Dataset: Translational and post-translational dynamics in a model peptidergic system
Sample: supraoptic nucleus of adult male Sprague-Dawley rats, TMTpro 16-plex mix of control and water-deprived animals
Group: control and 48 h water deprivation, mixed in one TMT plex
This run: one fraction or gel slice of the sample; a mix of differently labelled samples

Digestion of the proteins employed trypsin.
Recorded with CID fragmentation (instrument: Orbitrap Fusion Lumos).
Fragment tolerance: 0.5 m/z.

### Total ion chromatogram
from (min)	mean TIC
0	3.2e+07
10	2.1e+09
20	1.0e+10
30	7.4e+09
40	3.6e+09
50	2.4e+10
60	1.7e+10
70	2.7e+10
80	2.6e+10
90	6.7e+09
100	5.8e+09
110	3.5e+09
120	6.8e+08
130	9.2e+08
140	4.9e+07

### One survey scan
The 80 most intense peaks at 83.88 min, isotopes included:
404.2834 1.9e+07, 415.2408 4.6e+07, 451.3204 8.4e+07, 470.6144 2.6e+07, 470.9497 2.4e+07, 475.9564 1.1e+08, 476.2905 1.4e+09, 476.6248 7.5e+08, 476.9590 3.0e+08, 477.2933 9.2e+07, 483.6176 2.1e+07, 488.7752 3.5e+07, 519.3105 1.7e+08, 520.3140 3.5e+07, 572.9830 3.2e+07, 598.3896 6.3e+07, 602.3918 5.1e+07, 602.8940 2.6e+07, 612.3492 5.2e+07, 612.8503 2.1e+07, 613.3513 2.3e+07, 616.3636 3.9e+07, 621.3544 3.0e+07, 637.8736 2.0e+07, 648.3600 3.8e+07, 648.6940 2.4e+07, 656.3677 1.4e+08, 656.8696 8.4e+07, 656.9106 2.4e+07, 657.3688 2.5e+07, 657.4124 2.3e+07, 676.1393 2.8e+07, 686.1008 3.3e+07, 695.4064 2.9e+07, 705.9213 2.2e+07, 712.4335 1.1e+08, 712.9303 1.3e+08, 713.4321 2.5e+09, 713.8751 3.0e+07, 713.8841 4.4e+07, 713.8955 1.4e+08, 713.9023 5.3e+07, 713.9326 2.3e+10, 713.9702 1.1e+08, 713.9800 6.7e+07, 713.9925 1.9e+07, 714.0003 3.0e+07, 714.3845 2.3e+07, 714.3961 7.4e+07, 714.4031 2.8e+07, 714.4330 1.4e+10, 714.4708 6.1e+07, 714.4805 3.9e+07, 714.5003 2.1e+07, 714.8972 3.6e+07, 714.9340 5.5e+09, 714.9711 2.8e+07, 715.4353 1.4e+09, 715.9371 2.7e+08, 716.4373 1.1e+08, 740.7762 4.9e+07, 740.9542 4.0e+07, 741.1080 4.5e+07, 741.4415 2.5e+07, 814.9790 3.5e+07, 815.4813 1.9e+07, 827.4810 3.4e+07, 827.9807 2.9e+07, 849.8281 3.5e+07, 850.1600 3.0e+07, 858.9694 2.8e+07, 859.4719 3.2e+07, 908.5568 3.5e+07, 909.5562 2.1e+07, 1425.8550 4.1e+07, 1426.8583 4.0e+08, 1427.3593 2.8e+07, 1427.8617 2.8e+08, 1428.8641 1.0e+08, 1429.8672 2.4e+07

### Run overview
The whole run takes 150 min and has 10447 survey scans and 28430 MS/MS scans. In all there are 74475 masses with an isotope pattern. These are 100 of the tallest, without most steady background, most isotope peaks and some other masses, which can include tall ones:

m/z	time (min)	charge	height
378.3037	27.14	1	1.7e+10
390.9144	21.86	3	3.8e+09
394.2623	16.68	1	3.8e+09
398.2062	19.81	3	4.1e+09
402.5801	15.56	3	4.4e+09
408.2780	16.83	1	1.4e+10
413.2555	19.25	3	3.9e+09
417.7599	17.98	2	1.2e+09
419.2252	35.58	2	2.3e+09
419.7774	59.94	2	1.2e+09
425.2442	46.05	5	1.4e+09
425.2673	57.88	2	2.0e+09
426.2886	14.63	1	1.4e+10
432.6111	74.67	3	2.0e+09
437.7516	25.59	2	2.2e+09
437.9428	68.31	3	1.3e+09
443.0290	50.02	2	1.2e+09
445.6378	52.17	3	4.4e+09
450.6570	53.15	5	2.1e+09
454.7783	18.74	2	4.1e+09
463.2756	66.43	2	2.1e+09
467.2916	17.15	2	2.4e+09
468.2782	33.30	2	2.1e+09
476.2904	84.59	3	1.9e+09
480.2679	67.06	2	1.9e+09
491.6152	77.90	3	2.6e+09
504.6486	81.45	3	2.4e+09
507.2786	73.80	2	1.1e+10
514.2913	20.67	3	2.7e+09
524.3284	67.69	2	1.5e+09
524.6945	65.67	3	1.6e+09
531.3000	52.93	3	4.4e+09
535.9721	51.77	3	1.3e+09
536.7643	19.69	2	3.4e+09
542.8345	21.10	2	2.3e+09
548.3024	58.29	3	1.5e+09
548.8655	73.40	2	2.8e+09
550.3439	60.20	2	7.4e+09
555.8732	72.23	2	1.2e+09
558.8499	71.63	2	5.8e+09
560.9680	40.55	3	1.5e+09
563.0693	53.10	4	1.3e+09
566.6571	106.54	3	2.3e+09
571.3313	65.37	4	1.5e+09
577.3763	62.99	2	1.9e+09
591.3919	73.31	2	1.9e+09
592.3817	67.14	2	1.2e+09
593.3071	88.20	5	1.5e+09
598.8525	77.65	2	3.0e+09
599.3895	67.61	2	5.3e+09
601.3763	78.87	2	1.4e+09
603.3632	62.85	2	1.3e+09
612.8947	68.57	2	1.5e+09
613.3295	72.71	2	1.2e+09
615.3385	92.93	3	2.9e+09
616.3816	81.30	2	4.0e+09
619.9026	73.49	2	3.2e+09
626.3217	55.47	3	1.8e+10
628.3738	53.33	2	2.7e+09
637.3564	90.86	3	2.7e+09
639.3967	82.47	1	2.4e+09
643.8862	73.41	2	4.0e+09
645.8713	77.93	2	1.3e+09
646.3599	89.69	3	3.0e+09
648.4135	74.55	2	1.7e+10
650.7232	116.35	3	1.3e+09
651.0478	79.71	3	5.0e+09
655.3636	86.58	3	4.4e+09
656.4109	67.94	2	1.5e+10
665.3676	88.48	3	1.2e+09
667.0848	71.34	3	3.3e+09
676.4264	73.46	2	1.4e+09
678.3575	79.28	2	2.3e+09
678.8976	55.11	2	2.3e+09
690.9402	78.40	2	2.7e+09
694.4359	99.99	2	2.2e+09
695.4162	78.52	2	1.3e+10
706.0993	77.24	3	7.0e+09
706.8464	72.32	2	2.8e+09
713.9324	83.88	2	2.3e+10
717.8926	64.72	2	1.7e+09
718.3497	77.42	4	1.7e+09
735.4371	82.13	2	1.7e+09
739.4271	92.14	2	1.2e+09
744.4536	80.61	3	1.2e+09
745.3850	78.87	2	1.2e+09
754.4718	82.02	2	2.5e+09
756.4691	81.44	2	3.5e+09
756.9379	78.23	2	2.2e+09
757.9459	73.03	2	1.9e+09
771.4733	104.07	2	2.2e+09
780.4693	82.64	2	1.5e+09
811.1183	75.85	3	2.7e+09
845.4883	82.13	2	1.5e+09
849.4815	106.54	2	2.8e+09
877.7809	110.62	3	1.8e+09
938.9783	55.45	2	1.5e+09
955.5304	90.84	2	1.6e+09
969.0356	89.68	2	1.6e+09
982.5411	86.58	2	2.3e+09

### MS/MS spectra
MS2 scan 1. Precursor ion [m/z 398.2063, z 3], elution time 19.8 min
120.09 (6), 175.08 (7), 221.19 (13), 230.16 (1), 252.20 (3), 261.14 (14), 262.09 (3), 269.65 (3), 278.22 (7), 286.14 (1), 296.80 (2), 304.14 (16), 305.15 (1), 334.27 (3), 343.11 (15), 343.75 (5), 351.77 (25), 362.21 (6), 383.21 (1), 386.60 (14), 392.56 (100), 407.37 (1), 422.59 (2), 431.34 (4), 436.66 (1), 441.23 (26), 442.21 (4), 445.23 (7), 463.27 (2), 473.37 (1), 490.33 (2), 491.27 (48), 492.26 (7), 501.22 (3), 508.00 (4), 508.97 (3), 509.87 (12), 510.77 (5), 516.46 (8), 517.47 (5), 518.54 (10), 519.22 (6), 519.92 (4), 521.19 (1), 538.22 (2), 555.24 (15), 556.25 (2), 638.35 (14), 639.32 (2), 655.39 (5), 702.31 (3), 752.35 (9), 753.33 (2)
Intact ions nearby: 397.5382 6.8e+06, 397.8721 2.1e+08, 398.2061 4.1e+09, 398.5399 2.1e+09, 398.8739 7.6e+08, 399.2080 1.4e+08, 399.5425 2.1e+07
Putative peptide: (+304.21)-GEFNHER
Confidence: almost certain, 99%
Source protein: Sodium/potassium-transporting ATPase subunit beta-1 (Atp1b1, P07340)
Matched peaks:
imm(F)	120.09
y1	175.08
y3^2+	221.19
y4^2+	278.22
y2	304.14
a1	334.27
y5-17^2+ or y5-18^2+	343.11
y5^2+	351.77
b1	362.21
precursor-18^3+	392.56
y3	441.23
y3 iso1	442.21
b5^2+	445.23
a2	463.27
b2	491.27
b2 iso1	492.26
b6^2+	509.87
y4	555.24
y4 iso1	556.25
b3	638.35
b3 iso1	639.32
y5	702.31
b4	752.35
b4 iso1	753.33

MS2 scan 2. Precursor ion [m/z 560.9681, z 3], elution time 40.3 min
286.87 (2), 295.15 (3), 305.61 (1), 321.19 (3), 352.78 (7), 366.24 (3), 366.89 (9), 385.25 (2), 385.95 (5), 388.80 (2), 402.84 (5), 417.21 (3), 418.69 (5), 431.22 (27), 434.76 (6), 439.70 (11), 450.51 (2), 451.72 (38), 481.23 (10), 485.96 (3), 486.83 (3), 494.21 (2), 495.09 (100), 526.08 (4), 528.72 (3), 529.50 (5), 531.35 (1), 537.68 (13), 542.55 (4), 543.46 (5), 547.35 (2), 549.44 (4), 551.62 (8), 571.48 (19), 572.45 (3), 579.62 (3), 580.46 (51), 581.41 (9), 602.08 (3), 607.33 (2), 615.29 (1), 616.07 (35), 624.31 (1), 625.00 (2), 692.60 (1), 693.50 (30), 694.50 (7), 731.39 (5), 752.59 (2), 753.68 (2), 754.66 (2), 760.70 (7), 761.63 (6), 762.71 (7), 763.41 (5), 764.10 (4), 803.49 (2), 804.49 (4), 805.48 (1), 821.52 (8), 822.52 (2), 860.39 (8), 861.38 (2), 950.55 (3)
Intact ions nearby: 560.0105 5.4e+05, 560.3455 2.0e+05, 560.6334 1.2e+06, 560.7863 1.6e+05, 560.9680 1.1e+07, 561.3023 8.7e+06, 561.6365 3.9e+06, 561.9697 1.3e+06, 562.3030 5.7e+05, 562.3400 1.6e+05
Putative peptide: (+304.21)-EHC(+57.02)EQLEK(+304.21)
Confidence: almost certain, 99%
Source protein: Cytochrome b-c1 complex subunit 6, mitochondrial (Uqcrh, Q5M9I5)
Matched peaks:
y1	451.72
b5^2+	495.09
b2	571.48
b2 iso1	572.45
y2	580.46
y2 iso1	581.41
b7^2+	616.07
y3	693.50
y3 iso1	694.50
b3	731.39
y4	821.52
y4 iso1	822.52
b4	860.39
b4 iso1	861.38
y5	950.55

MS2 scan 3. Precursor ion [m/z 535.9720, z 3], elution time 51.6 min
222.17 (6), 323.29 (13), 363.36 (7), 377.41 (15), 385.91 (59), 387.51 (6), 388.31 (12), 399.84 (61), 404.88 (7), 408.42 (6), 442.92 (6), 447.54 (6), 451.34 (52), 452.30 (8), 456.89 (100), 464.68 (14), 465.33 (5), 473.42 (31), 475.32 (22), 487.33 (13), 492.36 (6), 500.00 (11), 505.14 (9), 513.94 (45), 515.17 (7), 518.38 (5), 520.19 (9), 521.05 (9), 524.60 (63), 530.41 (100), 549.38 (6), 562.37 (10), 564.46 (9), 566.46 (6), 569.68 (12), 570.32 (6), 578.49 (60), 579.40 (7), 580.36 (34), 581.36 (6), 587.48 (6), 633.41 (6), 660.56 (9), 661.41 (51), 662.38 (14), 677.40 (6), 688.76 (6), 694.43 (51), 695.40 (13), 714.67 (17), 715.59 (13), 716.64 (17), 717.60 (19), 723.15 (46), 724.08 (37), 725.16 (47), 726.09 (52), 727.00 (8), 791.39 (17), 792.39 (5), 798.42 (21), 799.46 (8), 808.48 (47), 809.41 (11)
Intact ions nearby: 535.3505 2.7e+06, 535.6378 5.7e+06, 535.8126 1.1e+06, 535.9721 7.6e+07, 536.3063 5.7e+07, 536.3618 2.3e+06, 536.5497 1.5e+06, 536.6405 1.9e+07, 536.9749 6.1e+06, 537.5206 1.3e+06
Putative peptide: (+304.21)-GIWHNNEK(+304.21)
Confidence: almost certain, 99%
Source protein: Creatine kinase U-type, mitochondrial (Ckmt1, P25809)
Matched peaks:
b4^2+	399.84
y4^2+	404.88
y1	451.34
y1 iso1	452.30
b5^2+	456.89
y5^2+	473.42
b2	475.32
b6^2+	513.94
y2-18	562.37
y6^2+	566.46
b7^2+	578.49
y2	580.36
y2 iso1	581.36
a3	633.41
b3	661.41
b3 iso1	662.38
y3-17	677.40
y3	694.43
y3 iso1	695.40
y4-17	791.39
y4-17 iso1	792.39
b4	798.42
b4 iso1	799.46
y4	808.48
y4 iso1	809.41

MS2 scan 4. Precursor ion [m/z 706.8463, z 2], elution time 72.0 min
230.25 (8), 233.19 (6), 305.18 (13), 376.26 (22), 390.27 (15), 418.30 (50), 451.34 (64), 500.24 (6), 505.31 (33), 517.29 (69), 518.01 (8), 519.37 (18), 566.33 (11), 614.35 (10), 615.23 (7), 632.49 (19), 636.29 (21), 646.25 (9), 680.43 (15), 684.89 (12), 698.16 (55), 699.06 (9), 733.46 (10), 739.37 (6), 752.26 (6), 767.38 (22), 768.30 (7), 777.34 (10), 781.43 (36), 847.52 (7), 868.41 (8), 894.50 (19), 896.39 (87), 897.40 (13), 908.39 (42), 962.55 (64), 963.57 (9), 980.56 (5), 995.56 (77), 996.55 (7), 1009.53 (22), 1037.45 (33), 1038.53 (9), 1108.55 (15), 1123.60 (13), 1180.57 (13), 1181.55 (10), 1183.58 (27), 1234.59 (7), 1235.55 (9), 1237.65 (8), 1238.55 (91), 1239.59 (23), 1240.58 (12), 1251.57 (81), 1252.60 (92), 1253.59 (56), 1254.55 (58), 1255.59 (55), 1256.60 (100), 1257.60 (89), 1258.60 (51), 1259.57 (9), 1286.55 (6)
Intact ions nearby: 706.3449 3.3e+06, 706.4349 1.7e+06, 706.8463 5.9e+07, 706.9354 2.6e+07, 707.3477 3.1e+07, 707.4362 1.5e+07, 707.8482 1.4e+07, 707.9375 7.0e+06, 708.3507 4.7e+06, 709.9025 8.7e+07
Putative peptide: (+304.21)-AEMMELNDR
Confidence: almost certain, 99%
Source protein: Glial fibrillary acidic protein (Gfap, P47819)
Matched peaks:
b1	376.26
y4-17	500.24
b2	505.31
y4	517.29
y8^2+	519.37
b3	636.29
y5	646.25
precursor-18^2+	698.16
a4	739.37
b4	767.38
b4 iso1	768.30
y6	777.34
a5	868.41
b5	896.39
b5 iso1	897.40
y7	908.39
b6	1009.53
y8	1037.45
y8 iso1	1038.53
b7	1123.60
b8	1238.55
b8 iso1	1239.59

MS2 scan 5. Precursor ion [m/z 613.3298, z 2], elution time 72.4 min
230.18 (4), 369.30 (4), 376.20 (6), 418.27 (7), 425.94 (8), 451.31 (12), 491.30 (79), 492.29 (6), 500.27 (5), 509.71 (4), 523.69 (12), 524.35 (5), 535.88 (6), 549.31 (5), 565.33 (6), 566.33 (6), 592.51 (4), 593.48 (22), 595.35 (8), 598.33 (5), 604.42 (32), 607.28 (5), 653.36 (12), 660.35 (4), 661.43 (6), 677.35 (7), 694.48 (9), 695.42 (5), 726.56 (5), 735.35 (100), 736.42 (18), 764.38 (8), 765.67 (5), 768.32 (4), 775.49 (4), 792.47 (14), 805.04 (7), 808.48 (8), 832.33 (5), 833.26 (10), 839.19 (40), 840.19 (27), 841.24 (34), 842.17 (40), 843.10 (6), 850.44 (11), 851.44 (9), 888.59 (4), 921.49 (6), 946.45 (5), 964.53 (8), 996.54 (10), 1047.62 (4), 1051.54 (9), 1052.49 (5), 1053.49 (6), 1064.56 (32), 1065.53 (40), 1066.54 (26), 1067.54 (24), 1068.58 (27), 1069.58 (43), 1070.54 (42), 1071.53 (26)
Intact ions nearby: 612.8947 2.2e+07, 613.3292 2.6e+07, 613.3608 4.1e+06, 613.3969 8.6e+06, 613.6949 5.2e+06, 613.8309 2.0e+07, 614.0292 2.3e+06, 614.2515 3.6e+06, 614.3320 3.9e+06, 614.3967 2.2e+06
Putative peptide: (+304.21)-ADWSSLSR
Confidence: almost certain, 99%
Source protein: Cytochrome c oxidase subunit 4 isoform 1, mitochondrial (Cox4i1, P10888)
Matched peaks:
b1	376.20
y7^2+	425.94
b2	491.30
b2 iso1	492.29
y5	549.31
precursor-18^2+	604.42
b3	677.35
y6	735.35
y6 iso1	736.42
b4	764.38
y7-18	832.33
b5-18 or y7-17	833.26
y7	850.44
b6-18	946.45
b6	964.53
b7	1051.54
b7 iso1	1052.49

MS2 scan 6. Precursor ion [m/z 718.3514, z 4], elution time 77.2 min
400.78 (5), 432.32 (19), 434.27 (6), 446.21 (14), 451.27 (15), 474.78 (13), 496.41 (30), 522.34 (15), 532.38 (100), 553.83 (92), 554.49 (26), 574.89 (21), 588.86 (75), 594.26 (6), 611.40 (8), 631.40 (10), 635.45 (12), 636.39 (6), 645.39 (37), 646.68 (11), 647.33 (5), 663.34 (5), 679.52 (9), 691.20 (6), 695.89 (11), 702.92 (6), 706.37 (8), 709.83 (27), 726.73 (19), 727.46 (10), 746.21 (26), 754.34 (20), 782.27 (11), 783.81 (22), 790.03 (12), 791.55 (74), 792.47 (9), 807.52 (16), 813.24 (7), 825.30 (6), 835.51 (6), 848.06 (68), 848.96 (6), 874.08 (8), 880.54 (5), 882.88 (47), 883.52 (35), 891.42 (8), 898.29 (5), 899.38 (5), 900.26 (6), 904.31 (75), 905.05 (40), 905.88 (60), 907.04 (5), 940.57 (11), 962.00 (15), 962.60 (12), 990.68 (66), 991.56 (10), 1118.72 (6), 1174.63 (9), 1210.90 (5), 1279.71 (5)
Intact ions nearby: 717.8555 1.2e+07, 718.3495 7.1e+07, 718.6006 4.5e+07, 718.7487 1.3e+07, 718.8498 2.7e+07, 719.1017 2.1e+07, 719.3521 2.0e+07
Putative peptide: (+304.21)-EC(+57.02)C(+57.02)HGDLLEC(+57.02)ADDRAELAK(+304.21)
Confidence: almost certain, 99%
Source protein: Albumin (Alb, P02770)
Matched peaks:
b4^2+	446.21
y1	451.27
b5^2+	474.78
y6^2+	496.41
y2	522.34
b6^2+	532.38
y7^2+	553.83
b7^2+	588.86
b2	594.26
y8^2+	611.40
y3	635.45
y3 iso1	636.39
b8^2+	645.39
y9^2+	646.68
b14^3+	679.52
y16^3+	706.37
b9^2+	709.83
y10^2+	726.73
b16^3+	746.21
b3	754.34
b17^3+	783.81
b10^2+	790.03
y11^2+	791.55
y18^3+	813.24
b11^2+	825.30
y5	835.51
y12^2+	848.06
b12-18^2+	874.08
b12^2+	882.88
b4	891.42
y13^2+	904.31
b13^2+	940.57
y14^2+	962.00
y15^2+	990.68
b16^2+	1118.72

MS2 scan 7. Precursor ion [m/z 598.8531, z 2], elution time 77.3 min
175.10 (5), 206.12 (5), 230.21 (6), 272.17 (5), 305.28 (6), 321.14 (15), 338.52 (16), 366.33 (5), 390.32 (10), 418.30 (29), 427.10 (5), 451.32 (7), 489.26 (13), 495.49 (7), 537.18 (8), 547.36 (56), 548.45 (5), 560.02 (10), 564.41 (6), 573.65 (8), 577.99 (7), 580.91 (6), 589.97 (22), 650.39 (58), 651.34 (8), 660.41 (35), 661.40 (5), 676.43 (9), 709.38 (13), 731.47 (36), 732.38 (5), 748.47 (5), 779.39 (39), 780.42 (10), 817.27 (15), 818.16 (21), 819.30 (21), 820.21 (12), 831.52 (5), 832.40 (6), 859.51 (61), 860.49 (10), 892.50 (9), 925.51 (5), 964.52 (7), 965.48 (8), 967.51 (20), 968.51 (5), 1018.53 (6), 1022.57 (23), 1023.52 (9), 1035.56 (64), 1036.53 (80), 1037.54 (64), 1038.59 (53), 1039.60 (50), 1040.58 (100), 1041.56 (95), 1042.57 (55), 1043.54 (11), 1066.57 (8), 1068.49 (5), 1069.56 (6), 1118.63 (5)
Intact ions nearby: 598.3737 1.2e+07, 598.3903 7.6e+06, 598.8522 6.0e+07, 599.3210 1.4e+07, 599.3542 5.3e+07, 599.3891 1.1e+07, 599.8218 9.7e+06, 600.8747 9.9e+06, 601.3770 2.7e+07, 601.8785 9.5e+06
Putative peptide: (+304.21)-LELAQYR
Confidence: almost certain, 99%
Source protein: ATP synthase F(1) complex subunit alpha, mitochondrial (Atp5f1a, P15999)
Matched peaks:
y1	175.10
y2-17	321.14
a1	390.32
b1	418.30
y4	537.18
b2	547.36
b2 iso1	548.45
precursor-18^2+	589.97
y5	650.39
y5 iso1	651.34
b3	660.41
b3 iso1	661.40
b4	731.47
b4 iso1	732.38
y6	779.39
y6 iso1	780.42
a5	831.52
b5	859.51
b5 iso1	860.49
b6	1022.57
b6 iso1	1023.52

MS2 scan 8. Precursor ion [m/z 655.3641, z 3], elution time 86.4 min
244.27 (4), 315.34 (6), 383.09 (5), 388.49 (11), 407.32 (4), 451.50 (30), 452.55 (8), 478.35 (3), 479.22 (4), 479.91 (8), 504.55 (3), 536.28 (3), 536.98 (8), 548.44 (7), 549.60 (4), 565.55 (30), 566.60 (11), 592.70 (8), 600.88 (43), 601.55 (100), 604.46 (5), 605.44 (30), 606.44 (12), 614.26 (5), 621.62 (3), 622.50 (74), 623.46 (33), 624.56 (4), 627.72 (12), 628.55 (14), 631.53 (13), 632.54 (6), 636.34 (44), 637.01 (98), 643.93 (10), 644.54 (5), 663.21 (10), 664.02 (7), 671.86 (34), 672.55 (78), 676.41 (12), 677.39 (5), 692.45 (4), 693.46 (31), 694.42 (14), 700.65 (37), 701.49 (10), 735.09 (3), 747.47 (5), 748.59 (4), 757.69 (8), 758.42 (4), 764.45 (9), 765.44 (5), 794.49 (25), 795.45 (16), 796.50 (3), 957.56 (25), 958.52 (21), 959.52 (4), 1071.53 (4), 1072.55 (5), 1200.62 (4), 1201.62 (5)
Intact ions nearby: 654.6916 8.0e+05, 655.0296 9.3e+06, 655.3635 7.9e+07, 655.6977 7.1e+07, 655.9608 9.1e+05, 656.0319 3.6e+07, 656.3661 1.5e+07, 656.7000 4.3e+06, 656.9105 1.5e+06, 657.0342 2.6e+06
Putative peptide: (+304.21)-INVYYNEAAGNK(+304.21)
Confidence: almost certain, 99%
Source protein: Tubulin beta-2A chain (Tubb2a, P85108)
Matched peaks:
y1	451.50
y1 iso1	452.55
y2-17	548.44
y2	565.55
y2 iso1	566.60
b7^2+	600.88
y3-18	604.46
y3	622.50
y3 iso1	623.46
b8-18^2+	627.72
b3	631.53
b3 iso1	632.54
b8^2+	636.34
b9-18^2+	663.21
b9^2+	671.86
y4-17	676.41
y4-17 iso1	677.39
y4	693.46
y4 iso1	694.42
b10^2+	700.65
y5-17	747.47
b11^2+	757.69
y5	764.45
y5 iso1	765.44
b4	794.49
b4 iso1	795.45
b5	957.56
b6	1071.53
b7	1200.62

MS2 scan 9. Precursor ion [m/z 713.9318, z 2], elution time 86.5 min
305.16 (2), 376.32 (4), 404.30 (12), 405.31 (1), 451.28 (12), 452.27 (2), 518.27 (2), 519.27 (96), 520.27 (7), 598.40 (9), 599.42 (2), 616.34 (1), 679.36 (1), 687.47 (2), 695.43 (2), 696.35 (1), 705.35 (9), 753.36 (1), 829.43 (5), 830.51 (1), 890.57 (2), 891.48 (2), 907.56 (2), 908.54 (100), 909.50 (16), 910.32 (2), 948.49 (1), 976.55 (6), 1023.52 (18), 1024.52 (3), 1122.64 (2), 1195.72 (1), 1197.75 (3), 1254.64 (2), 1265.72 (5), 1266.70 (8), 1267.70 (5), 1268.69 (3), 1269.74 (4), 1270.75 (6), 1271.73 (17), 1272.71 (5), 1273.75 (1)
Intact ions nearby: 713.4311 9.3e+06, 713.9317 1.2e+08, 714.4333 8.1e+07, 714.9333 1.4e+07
Putative peptide: (+304.21)-VDPVNFK(+304.21)
Confidence: almost certain, 98%
Source protein: Hemoglobin subunit alpha-1/2 (Hba1, P01946) (or a close relative)
Matched peaks:
a1	376.32
b1	404.30
b1 iso1	405.31
y1	451.28
y1 iso1	452.27
b2	519.27
b2 iso1	520.27
y2	598.40
y2 iso1	599.42
b3	616.34
a4	687.47
b5	829.43
b5 iso1	830.51
y5-17	891.48
y5	908.54
y5 iso1	909.50
b6	976.55
y6	1023.52
y6 iso1	1024.52

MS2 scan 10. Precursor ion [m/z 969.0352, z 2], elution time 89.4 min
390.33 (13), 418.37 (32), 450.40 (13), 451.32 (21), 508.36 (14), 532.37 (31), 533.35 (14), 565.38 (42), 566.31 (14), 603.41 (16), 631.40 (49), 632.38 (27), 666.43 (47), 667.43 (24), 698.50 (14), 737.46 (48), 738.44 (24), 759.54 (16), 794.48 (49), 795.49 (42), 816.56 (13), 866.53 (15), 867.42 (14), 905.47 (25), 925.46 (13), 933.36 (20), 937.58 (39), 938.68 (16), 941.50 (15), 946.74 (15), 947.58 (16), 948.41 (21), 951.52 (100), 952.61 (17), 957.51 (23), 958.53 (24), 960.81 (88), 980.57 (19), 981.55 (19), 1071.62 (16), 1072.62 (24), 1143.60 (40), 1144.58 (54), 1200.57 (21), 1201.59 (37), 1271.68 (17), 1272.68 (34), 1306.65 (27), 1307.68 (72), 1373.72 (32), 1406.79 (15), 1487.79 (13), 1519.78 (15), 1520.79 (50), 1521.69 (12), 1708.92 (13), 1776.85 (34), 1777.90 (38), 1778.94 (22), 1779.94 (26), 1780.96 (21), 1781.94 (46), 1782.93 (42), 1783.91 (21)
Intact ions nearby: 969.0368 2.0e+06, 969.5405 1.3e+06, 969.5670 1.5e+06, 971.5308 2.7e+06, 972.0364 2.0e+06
Putative peptide: (+304.21)-INVYYNEATGGK(+304.21)
Confidence: almost certain, 99%
Source protein: Tubulin beta-4B chain (Tubb4b, Q6P9T8)
Matched peaks:
a1	390.33
b1	418.37
y1	451.32
y2	508.36
b2	532.37
b2 iso1	533.35
y3	565.38
y3 iso1	566.31
a3	603.41
b3	631.40
b3 iso1	632.38
y4	666.43
y4 iso1	667.43
y5	737.46
y5 iso1	738.44
b4	794.48
y6	866.53
b5	957.51
y7	980.57
b6	1071.62
y8	1143.60
b7	1200.57
b8	1271.68
y9	1306.65
y11	1519.78

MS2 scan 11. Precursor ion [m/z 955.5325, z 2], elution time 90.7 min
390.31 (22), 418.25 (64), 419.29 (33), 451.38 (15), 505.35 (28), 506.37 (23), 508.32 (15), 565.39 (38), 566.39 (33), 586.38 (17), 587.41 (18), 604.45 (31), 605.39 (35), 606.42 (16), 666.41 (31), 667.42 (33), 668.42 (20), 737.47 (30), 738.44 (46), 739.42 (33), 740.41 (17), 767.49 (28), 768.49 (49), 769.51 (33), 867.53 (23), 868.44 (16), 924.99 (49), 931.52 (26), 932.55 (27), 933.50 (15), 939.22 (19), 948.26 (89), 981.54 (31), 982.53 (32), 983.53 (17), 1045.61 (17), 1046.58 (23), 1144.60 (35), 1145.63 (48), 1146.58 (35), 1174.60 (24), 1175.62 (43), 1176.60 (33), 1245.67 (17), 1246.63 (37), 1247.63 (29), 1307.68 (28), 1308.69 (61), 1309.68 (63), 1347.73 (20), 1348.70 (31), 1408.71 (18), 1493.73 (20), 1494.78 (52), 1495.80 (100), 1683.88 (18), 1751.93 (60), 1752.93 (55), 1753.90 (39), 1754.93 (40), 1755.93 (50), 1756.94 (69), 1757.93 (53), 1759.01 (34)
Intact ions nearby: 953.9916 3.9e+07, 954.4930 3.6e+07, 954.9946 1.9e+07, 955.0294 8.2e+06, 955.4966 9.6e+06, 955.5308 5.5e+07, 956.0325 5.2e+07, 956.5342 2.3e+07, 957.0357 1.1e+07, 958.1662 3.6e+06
Putative peptide: (+304.21)-ISVYYNEATGGK(+304.21)
Confidence: highly likely, 90%
Source protein: Tubulin beta-5 chain (Tubb5, P69897)
Matched peaks:
a1	390.31
b1	418.25
y1	451.38
b2	505.35
y2	508.32
y3	565.39
b3-18	586.38
b3	604.45
y4	666.41
y5	737.47
b4	767.49

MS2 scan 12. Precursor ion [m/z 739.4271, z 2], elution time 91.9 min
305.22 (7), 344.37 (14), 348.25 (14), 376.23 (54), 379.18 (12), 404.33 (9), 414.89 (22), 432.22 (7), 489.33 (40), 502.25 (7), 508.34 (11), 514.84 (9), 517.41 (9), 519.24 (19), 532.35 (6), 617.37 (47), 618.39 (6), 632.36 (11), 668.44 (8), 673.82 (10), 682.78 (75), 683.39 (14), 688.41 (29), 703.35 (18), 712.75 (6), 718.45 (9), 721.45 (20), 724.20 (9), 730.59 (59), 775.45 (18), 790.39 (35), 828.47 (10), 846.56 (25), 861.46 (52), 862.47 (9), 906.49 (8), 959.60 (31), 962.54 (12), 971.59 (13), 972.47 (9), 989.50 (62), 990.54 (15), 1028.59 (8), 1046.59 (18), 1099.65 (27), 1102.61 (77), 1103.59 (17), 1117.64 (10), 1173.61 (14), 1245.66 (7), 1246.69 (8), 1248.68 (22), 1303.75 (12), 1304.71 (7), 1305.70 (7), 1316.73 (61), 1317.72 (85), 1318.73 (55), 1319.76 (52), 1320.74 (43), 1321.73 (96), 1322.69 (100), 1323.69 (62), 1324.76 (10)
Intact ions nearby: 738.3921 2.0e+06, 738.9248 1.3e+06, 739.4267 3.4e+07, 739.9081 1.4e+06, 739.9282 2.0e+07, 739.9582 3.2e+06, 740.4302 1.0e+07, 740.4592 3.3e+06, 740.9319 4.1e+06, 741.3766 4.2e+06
Putative peptide: (+304.21)-ALQASALSAWR
Confidence: almost certain, 99%
Source protein: Fructose-bisphosphate aldolase C (Aldoc, P09117)
Matched peaks:
a1	348.25
b1	376.23
y3	432.22
b2	489.33
y4-17	502.25
y4	519.24
b3	617.37
b3 iso1	618.39
y5	632.36
b4	688.41
y6	703.35
precursor-18^2+	730.59
b5	775.45
y7	790.39
b6-18	828.47
b6	846.56
y8	861.46
y8 iso1	862.47
b7	959.60
y9-18	971.59
y9	989.50
y9 iso1	990.54
b8-18	1028.59
b8	1046.59
b9-18	1099.65
y10	1102.61
y10 iso1	1103.59
b9	1117.64
b10	1303.75
b10 iso1	1304.71

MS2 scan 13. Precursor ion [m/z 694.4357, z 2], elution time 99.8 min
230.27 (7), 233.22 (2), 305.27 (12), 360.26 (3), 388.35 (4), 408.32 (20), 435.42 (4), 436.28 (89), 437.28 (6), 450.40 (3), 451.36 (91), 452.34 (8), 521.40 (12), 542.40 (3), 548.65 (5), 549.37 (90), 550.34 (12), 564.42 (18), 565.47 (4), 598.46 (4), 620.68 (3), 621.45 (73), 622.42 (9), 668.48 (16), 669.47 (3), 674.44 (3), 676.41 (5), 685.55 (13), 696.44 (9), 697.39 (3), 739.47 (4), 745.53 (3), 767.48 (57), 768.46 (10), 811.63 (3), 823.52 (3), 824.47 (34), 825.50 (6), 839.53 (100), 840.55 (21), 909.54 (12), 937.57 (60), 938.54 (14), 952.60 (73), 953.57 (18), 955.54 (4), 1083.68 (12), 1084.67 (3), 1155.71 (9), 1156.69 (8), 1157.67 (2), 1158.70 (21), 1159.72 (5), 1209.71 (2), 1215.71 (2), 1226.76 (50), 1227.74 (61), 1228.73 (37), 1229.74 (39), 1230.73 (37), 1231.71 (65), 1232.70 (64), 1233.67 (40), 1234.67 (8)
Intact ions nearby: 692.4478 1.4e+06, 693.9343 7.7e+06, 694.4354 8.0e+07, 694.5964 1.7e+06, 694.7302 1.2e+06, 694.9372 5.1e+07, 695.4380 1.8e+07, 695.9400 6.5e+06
Putative peptide: (+304.21)-MIFAGIK(+304.21)
Confidence: almost certain, 99%
Source protein: Cytochrome c, somatic (Cycs, P62898) (or a close relative)
Matched peaks:
a1	408.32
b1	436.28
b1 iso1	437.28
y1	451.36
y1 iso1	452.34
a2	521.40
b2	549.37
b2 iso1	550.34
y2	564.42
y2 iso1	565.47
y3	621.45
y3 iso1	622.42
a3	668.48
y4-18	674.44
precursor-18^2+	685.55
b3	696.44
b3 iso1	697.39
a4	739.47
b4	767.48
b4 iso1	768.46
b5	824.47
b5 iso1	825.50
y5	839.53
y5 iso1	840.55
a6	909.54
b6	937.57
b6 iso1	938.54
y6	952.60
y6 iso1	953.57

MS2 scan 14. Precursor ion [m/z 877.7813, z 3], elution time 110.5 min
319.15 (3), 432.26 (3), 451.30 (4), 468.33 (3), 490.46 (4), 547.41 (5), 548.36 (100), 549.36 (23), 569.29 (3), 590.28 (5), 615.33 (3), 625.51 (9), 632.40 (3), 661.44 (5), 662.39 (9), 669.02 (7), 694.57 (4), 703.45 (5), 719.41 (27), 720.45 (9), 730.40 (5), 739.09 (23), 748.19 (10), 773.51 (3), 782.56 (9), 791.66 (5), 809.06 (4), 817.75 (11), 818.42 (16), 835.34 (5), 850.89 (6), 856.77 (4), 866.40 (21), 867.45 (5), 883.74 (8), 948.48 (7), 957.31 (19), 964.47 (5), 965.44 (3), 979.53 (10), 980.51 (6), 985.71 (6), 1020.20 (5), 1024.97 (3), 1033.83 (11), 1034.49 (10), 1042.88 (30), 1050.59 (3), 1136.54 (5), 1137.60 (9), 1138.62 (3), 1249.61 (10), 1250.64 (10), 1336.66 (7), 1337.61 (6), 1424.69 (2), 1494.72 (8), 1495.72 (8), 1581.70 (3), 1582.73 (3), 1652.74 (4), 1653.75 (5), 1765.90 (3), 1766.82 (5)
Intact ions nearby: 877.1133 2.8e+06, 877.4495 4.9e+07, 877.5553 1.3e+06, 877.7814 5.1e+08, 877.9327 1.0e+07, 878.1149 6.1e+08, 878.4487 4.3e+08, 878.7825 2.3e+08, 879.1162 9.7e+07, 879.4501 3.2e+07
Putative peptide: (+304.21)-YFDSFGDLSSASAIM(+15.99)GNPK(+304.21)
Confidence: almost certain, 99%
Source protein: Hemoglobin subunit beta-1 (Hbb, P02091) (or a close relative)
Matched peaks:
y1	451.30
b1	468.33
y6^2+	490.46
y2	548.36
y2 iso1	549.36
b2	615.33
b8^2+	625.51
y3	662.39
b9^2+	669.02
b10-18^2+	703.45
y4	719.41
y4 iso1	720.45
b3	730.40
b11^2+ or y12^2+	748.19
b12-18^2+	782.56
b13-18^2+	817.75
y5	866.40
y5 iso1	867.45
b14^2+	883.74
b15^2+	957.31
b5	964.47
b5 iso1	965.44
y6	979.53
y6 iso1	980.51
b17^2+	1042.88
y7	1050.59
b7	1136.54
y8	1137.60
y8 iso1	1138.62
b8	1249.61
b8 iso1	1250.64
b9	1336.66
b9 iso1	1337.61
b11	1494.72
y12	1495.72
b12	1581.70
b12 iso1	1582.73
b13	1652.74
b13 iso1	1653.75
b14	1765.90

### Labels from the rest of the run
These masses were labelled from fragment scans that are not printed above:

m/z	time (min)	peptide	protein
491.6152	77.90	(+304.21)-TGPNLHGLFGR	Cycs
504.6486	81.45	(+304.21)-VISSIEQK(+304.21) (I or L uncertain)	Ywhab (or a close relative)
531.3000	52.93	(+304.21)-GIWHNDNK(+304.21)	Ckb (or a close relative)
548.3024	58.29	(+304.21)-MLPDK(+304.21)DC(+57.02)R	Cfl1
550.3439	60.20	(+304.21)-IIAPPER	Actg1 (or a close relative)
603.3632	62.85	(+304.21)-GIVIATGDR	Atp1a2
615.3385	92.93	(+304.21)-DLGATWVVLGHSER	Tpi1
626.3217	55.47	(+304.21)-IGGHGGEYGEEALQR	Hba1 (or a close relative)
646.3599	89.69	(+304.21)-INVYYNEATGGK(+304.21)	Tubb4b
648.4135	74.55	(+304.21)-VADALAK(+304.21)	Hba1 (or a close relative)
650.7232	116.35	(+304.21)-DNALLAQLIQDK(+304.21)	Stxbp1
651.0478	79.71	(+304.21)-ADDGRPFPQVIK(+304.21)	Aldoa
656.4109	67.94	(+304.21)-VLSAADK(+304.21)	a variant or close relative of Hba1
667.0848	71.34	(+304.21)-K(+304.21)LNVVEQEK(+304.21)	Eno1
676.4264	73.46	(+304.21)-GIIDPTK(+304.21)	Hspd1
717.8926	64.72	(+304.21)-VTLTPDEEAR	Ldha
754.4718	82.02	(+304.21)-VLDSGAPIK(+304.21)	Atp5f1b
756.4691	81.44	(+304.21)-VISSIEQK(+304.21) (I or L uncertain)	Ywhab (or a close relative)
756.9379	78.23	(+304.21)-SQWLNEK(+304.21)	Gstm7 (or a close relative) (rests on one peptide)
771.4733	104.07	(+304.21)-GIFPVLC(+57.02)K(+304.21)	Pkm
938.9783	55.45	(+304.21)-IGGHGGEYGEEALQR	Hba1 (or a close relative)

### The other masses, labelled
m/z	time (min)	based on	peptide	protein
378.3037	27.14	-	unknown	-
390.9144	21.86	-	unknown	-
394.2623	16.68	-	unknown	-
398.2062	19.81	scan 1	(+304.21)-GEFNHER	Atp1b1
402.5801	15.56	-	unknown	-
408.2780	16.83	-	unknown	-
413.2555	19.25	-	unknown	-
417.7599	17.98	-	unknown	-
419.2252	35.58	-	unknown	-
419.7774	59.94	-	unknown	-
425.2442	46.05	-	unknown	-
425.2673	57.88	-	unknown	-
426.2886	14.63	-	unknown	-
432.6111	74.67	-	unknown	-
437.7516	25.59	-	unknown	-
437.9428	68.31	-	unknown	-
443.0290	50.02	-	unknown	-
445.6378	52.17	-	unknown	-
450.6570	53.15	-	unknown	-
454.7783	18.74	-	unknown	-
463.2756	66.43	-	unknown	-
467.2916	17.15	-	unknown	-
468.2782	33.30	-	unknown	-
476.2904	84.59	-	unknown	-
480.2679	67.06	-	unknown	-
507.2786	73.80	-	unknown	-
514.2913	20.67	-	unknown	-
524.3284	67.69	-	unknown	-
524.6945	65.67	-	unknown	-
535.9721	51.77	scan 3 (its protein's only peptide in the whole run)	(+304.21)-GIWHNNEK(+304.21)	Ckmt1 (rests on one peptide)
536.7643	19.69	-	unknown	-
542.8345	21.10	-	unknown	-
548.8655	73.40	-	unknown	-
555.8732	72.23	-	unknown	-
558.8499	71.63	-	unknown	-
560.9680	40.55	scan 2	(+304.21)-EHC(+57.02)EQLEK(+304.21)	Uqcrh
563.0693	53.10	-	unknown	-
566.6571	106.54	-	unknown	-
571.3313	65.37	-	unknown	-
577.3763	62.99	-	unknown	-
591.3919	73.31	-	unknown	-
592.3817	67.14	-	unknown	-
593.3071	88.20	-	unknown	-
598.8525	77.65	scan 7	(+304.21)-LELAQYR	Atp5f1a
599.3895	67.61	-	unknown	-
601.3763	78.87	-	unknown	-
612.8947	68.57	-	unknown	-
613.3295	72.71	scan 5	(+304.21)-ADWSSLSR	Cox4i1
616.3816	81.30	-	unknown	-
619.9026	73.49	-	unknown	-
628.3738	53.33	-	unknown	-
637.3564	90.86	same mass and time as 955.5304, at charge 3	(+304.21)-ISVYYNEATGGK(+304.21)	Tubb5
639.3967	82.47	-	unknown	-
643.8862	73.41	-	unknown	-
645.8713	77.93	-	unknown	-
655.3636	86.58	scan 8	(+304.21)-INVYYNEAAGNK(+304.21)	Tubb2a
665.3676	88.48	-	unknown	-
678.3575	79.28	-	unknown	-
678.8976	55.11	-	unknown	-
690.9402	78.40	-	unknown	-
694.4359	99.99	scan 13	(+304.21)-MIFAGIK(+304.21)	Cycs (or a close relative)
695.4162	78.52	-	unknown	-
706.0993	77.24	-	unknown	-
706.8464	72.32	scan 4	(+304.21)-AEMMELNDR	Gfap
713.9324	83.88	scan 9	(+304.21)-VDPVNFK(+304.21)	Hba1 (or a close relative)
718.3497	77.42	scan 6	(+304.21)-EC(+57.02)C(+57.02)HGDLLEC(+57.02)ADDRAELAK(+304.21)	Alb
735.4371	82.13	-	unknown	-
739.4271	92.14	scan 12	(+304.21)-ALQASALSAWR	Aldoc
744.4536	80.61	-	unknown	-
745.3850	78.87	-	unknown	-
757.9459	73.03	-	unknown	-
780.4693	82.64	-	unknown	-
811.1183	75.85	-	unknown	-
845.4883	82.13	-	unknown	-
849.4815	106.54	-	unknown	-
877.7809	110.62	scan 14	(+304.21)-YFDSFGDLSSASAIM(+15.99)GNPK(+304.21)	Hbb (or a close relative)
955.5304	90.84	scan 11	(+304.21)-ISVYYNEATGGK(+304.21)	Tubb5
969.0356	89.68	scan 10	(+304.21)-INVYYNEATGGK(+304.21)	Tubb4b
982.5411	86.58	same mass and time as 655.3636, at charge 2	(+304.21)-INVYYNEAAGNK(+304.21)	Tubb2a

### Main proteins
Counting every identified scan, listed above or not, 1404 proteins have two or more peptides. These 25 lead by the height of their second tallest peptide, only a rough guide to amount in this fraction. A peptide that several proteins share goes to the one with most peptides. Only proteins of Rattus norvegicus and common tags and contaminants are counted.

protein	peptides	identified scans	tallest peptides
Hemoglobin subunit alpha-1/2 (Hba1, P01946)	22	106	2.3e+10 1.8e+10 1.7e+10
Tubulin beta-2A chain (Tubb2a, P85108)	21	54	1.0e+10 4.4e+09 2.1e+09
Actin, cytoplasmic 2 (Actg1, P63259)	19	39	7.4e+09 4.2e+09 2.2e+08
Cytochrome c, somatic (Cycs, P62898)	2	10	2.6e+09 2.2e+09
Heat shock cognate 71 kDa protein (Hspa8, P63018)	17	26	4.4e+09 1.0e+09 9.1e+08
Triosephosphate isomerase (Tpi1, P48500)	8	13	2.9e+09 9.5e+08 8.3e+07
L-lactate dehydrogenase A chain (Ldha, P04642)	5	7	1.7e+09 8.3e+08 5.0e+06
Pyruvate kinase PKM (Pkm, P11980)	13	20	2.2e+09 8.1e+08 3.0e+08
Tropomyosin 1 (Tpm1, F7FIS4)	3	5	1.1e+09 7.5e+08 5.1e+06
Syntaxin-1B (Stx1b, P61265)	7	9	8.8e+08 6.9e+08 2.6e+08
Ubiquitin-ribosomal protein eS31 fusion protein (Rps27a, P62982) (or a close relative)	6	16	1.2e+09 5.9e+08 7.5e+07
ATP synthase F(1) complex catalytic subunit beta, mitochondrial (Atp5f1b, P10719)	14	14	2.5e+09 5.9e+08 4.2e+08
Dihydropyrimidinase-related protein 2 (Dpysl2, P47942)	11	13	7.8e+08 5.9e+08 1.3e+08
Hemoglobin subunit beta-1 (Hbb, P02091)	22	43	1.8e+09 5.2e+08 1.1e+08
Fructose-bisphosphate aldolase C (Aldoc, P09117)	8	12	1.2e+09 4.7e+08 4.8e+07
Transgelin (Tagln, P31232)	3	19	8.2e+08 4.6e+08 8.3e+06
Microtubule-associated protein 1A (Map1a, P34926)	14	16	5.1e+08 4.3e+08 3.5e+08
Serotransferrin (Tf, P12346)	11	13	5.8e+08 4.3e+08 7.4e+07
Sodium/potassium-transporting ATPase subunit beta-1 (Atp1b1, P07340)	8	19	4.1e+09 4.1e+08 6.0e+07
4-aminobutyrate aminotransferase, mitochondrial (Abat, P50554)	6	7	4.1e+08 3.7e+08 2.9e+07
Filamin A (Flna, A0A8I5ZV49)	13	20	4.2e+08 3.6e+08 2.3e+08
Vimentin (Vim, P31000)	6	11	1.1e+09 3.6e+08 1.2e+08
ATPase H+ transporting V0 subunit D1 (Atp6v0d1, F7FFW7)	5	6	4.2e+08 3.6e+08 7.1e+07
Tubulin alpha-1A chain (Tuba1a, P68370) (or a close relative)	22	35	1.1e+09 3.4e+08 8.6e+07
Coactosin-like protein (Cotl1, B0BNA5)	2	6	7.3e+08 3.3e+08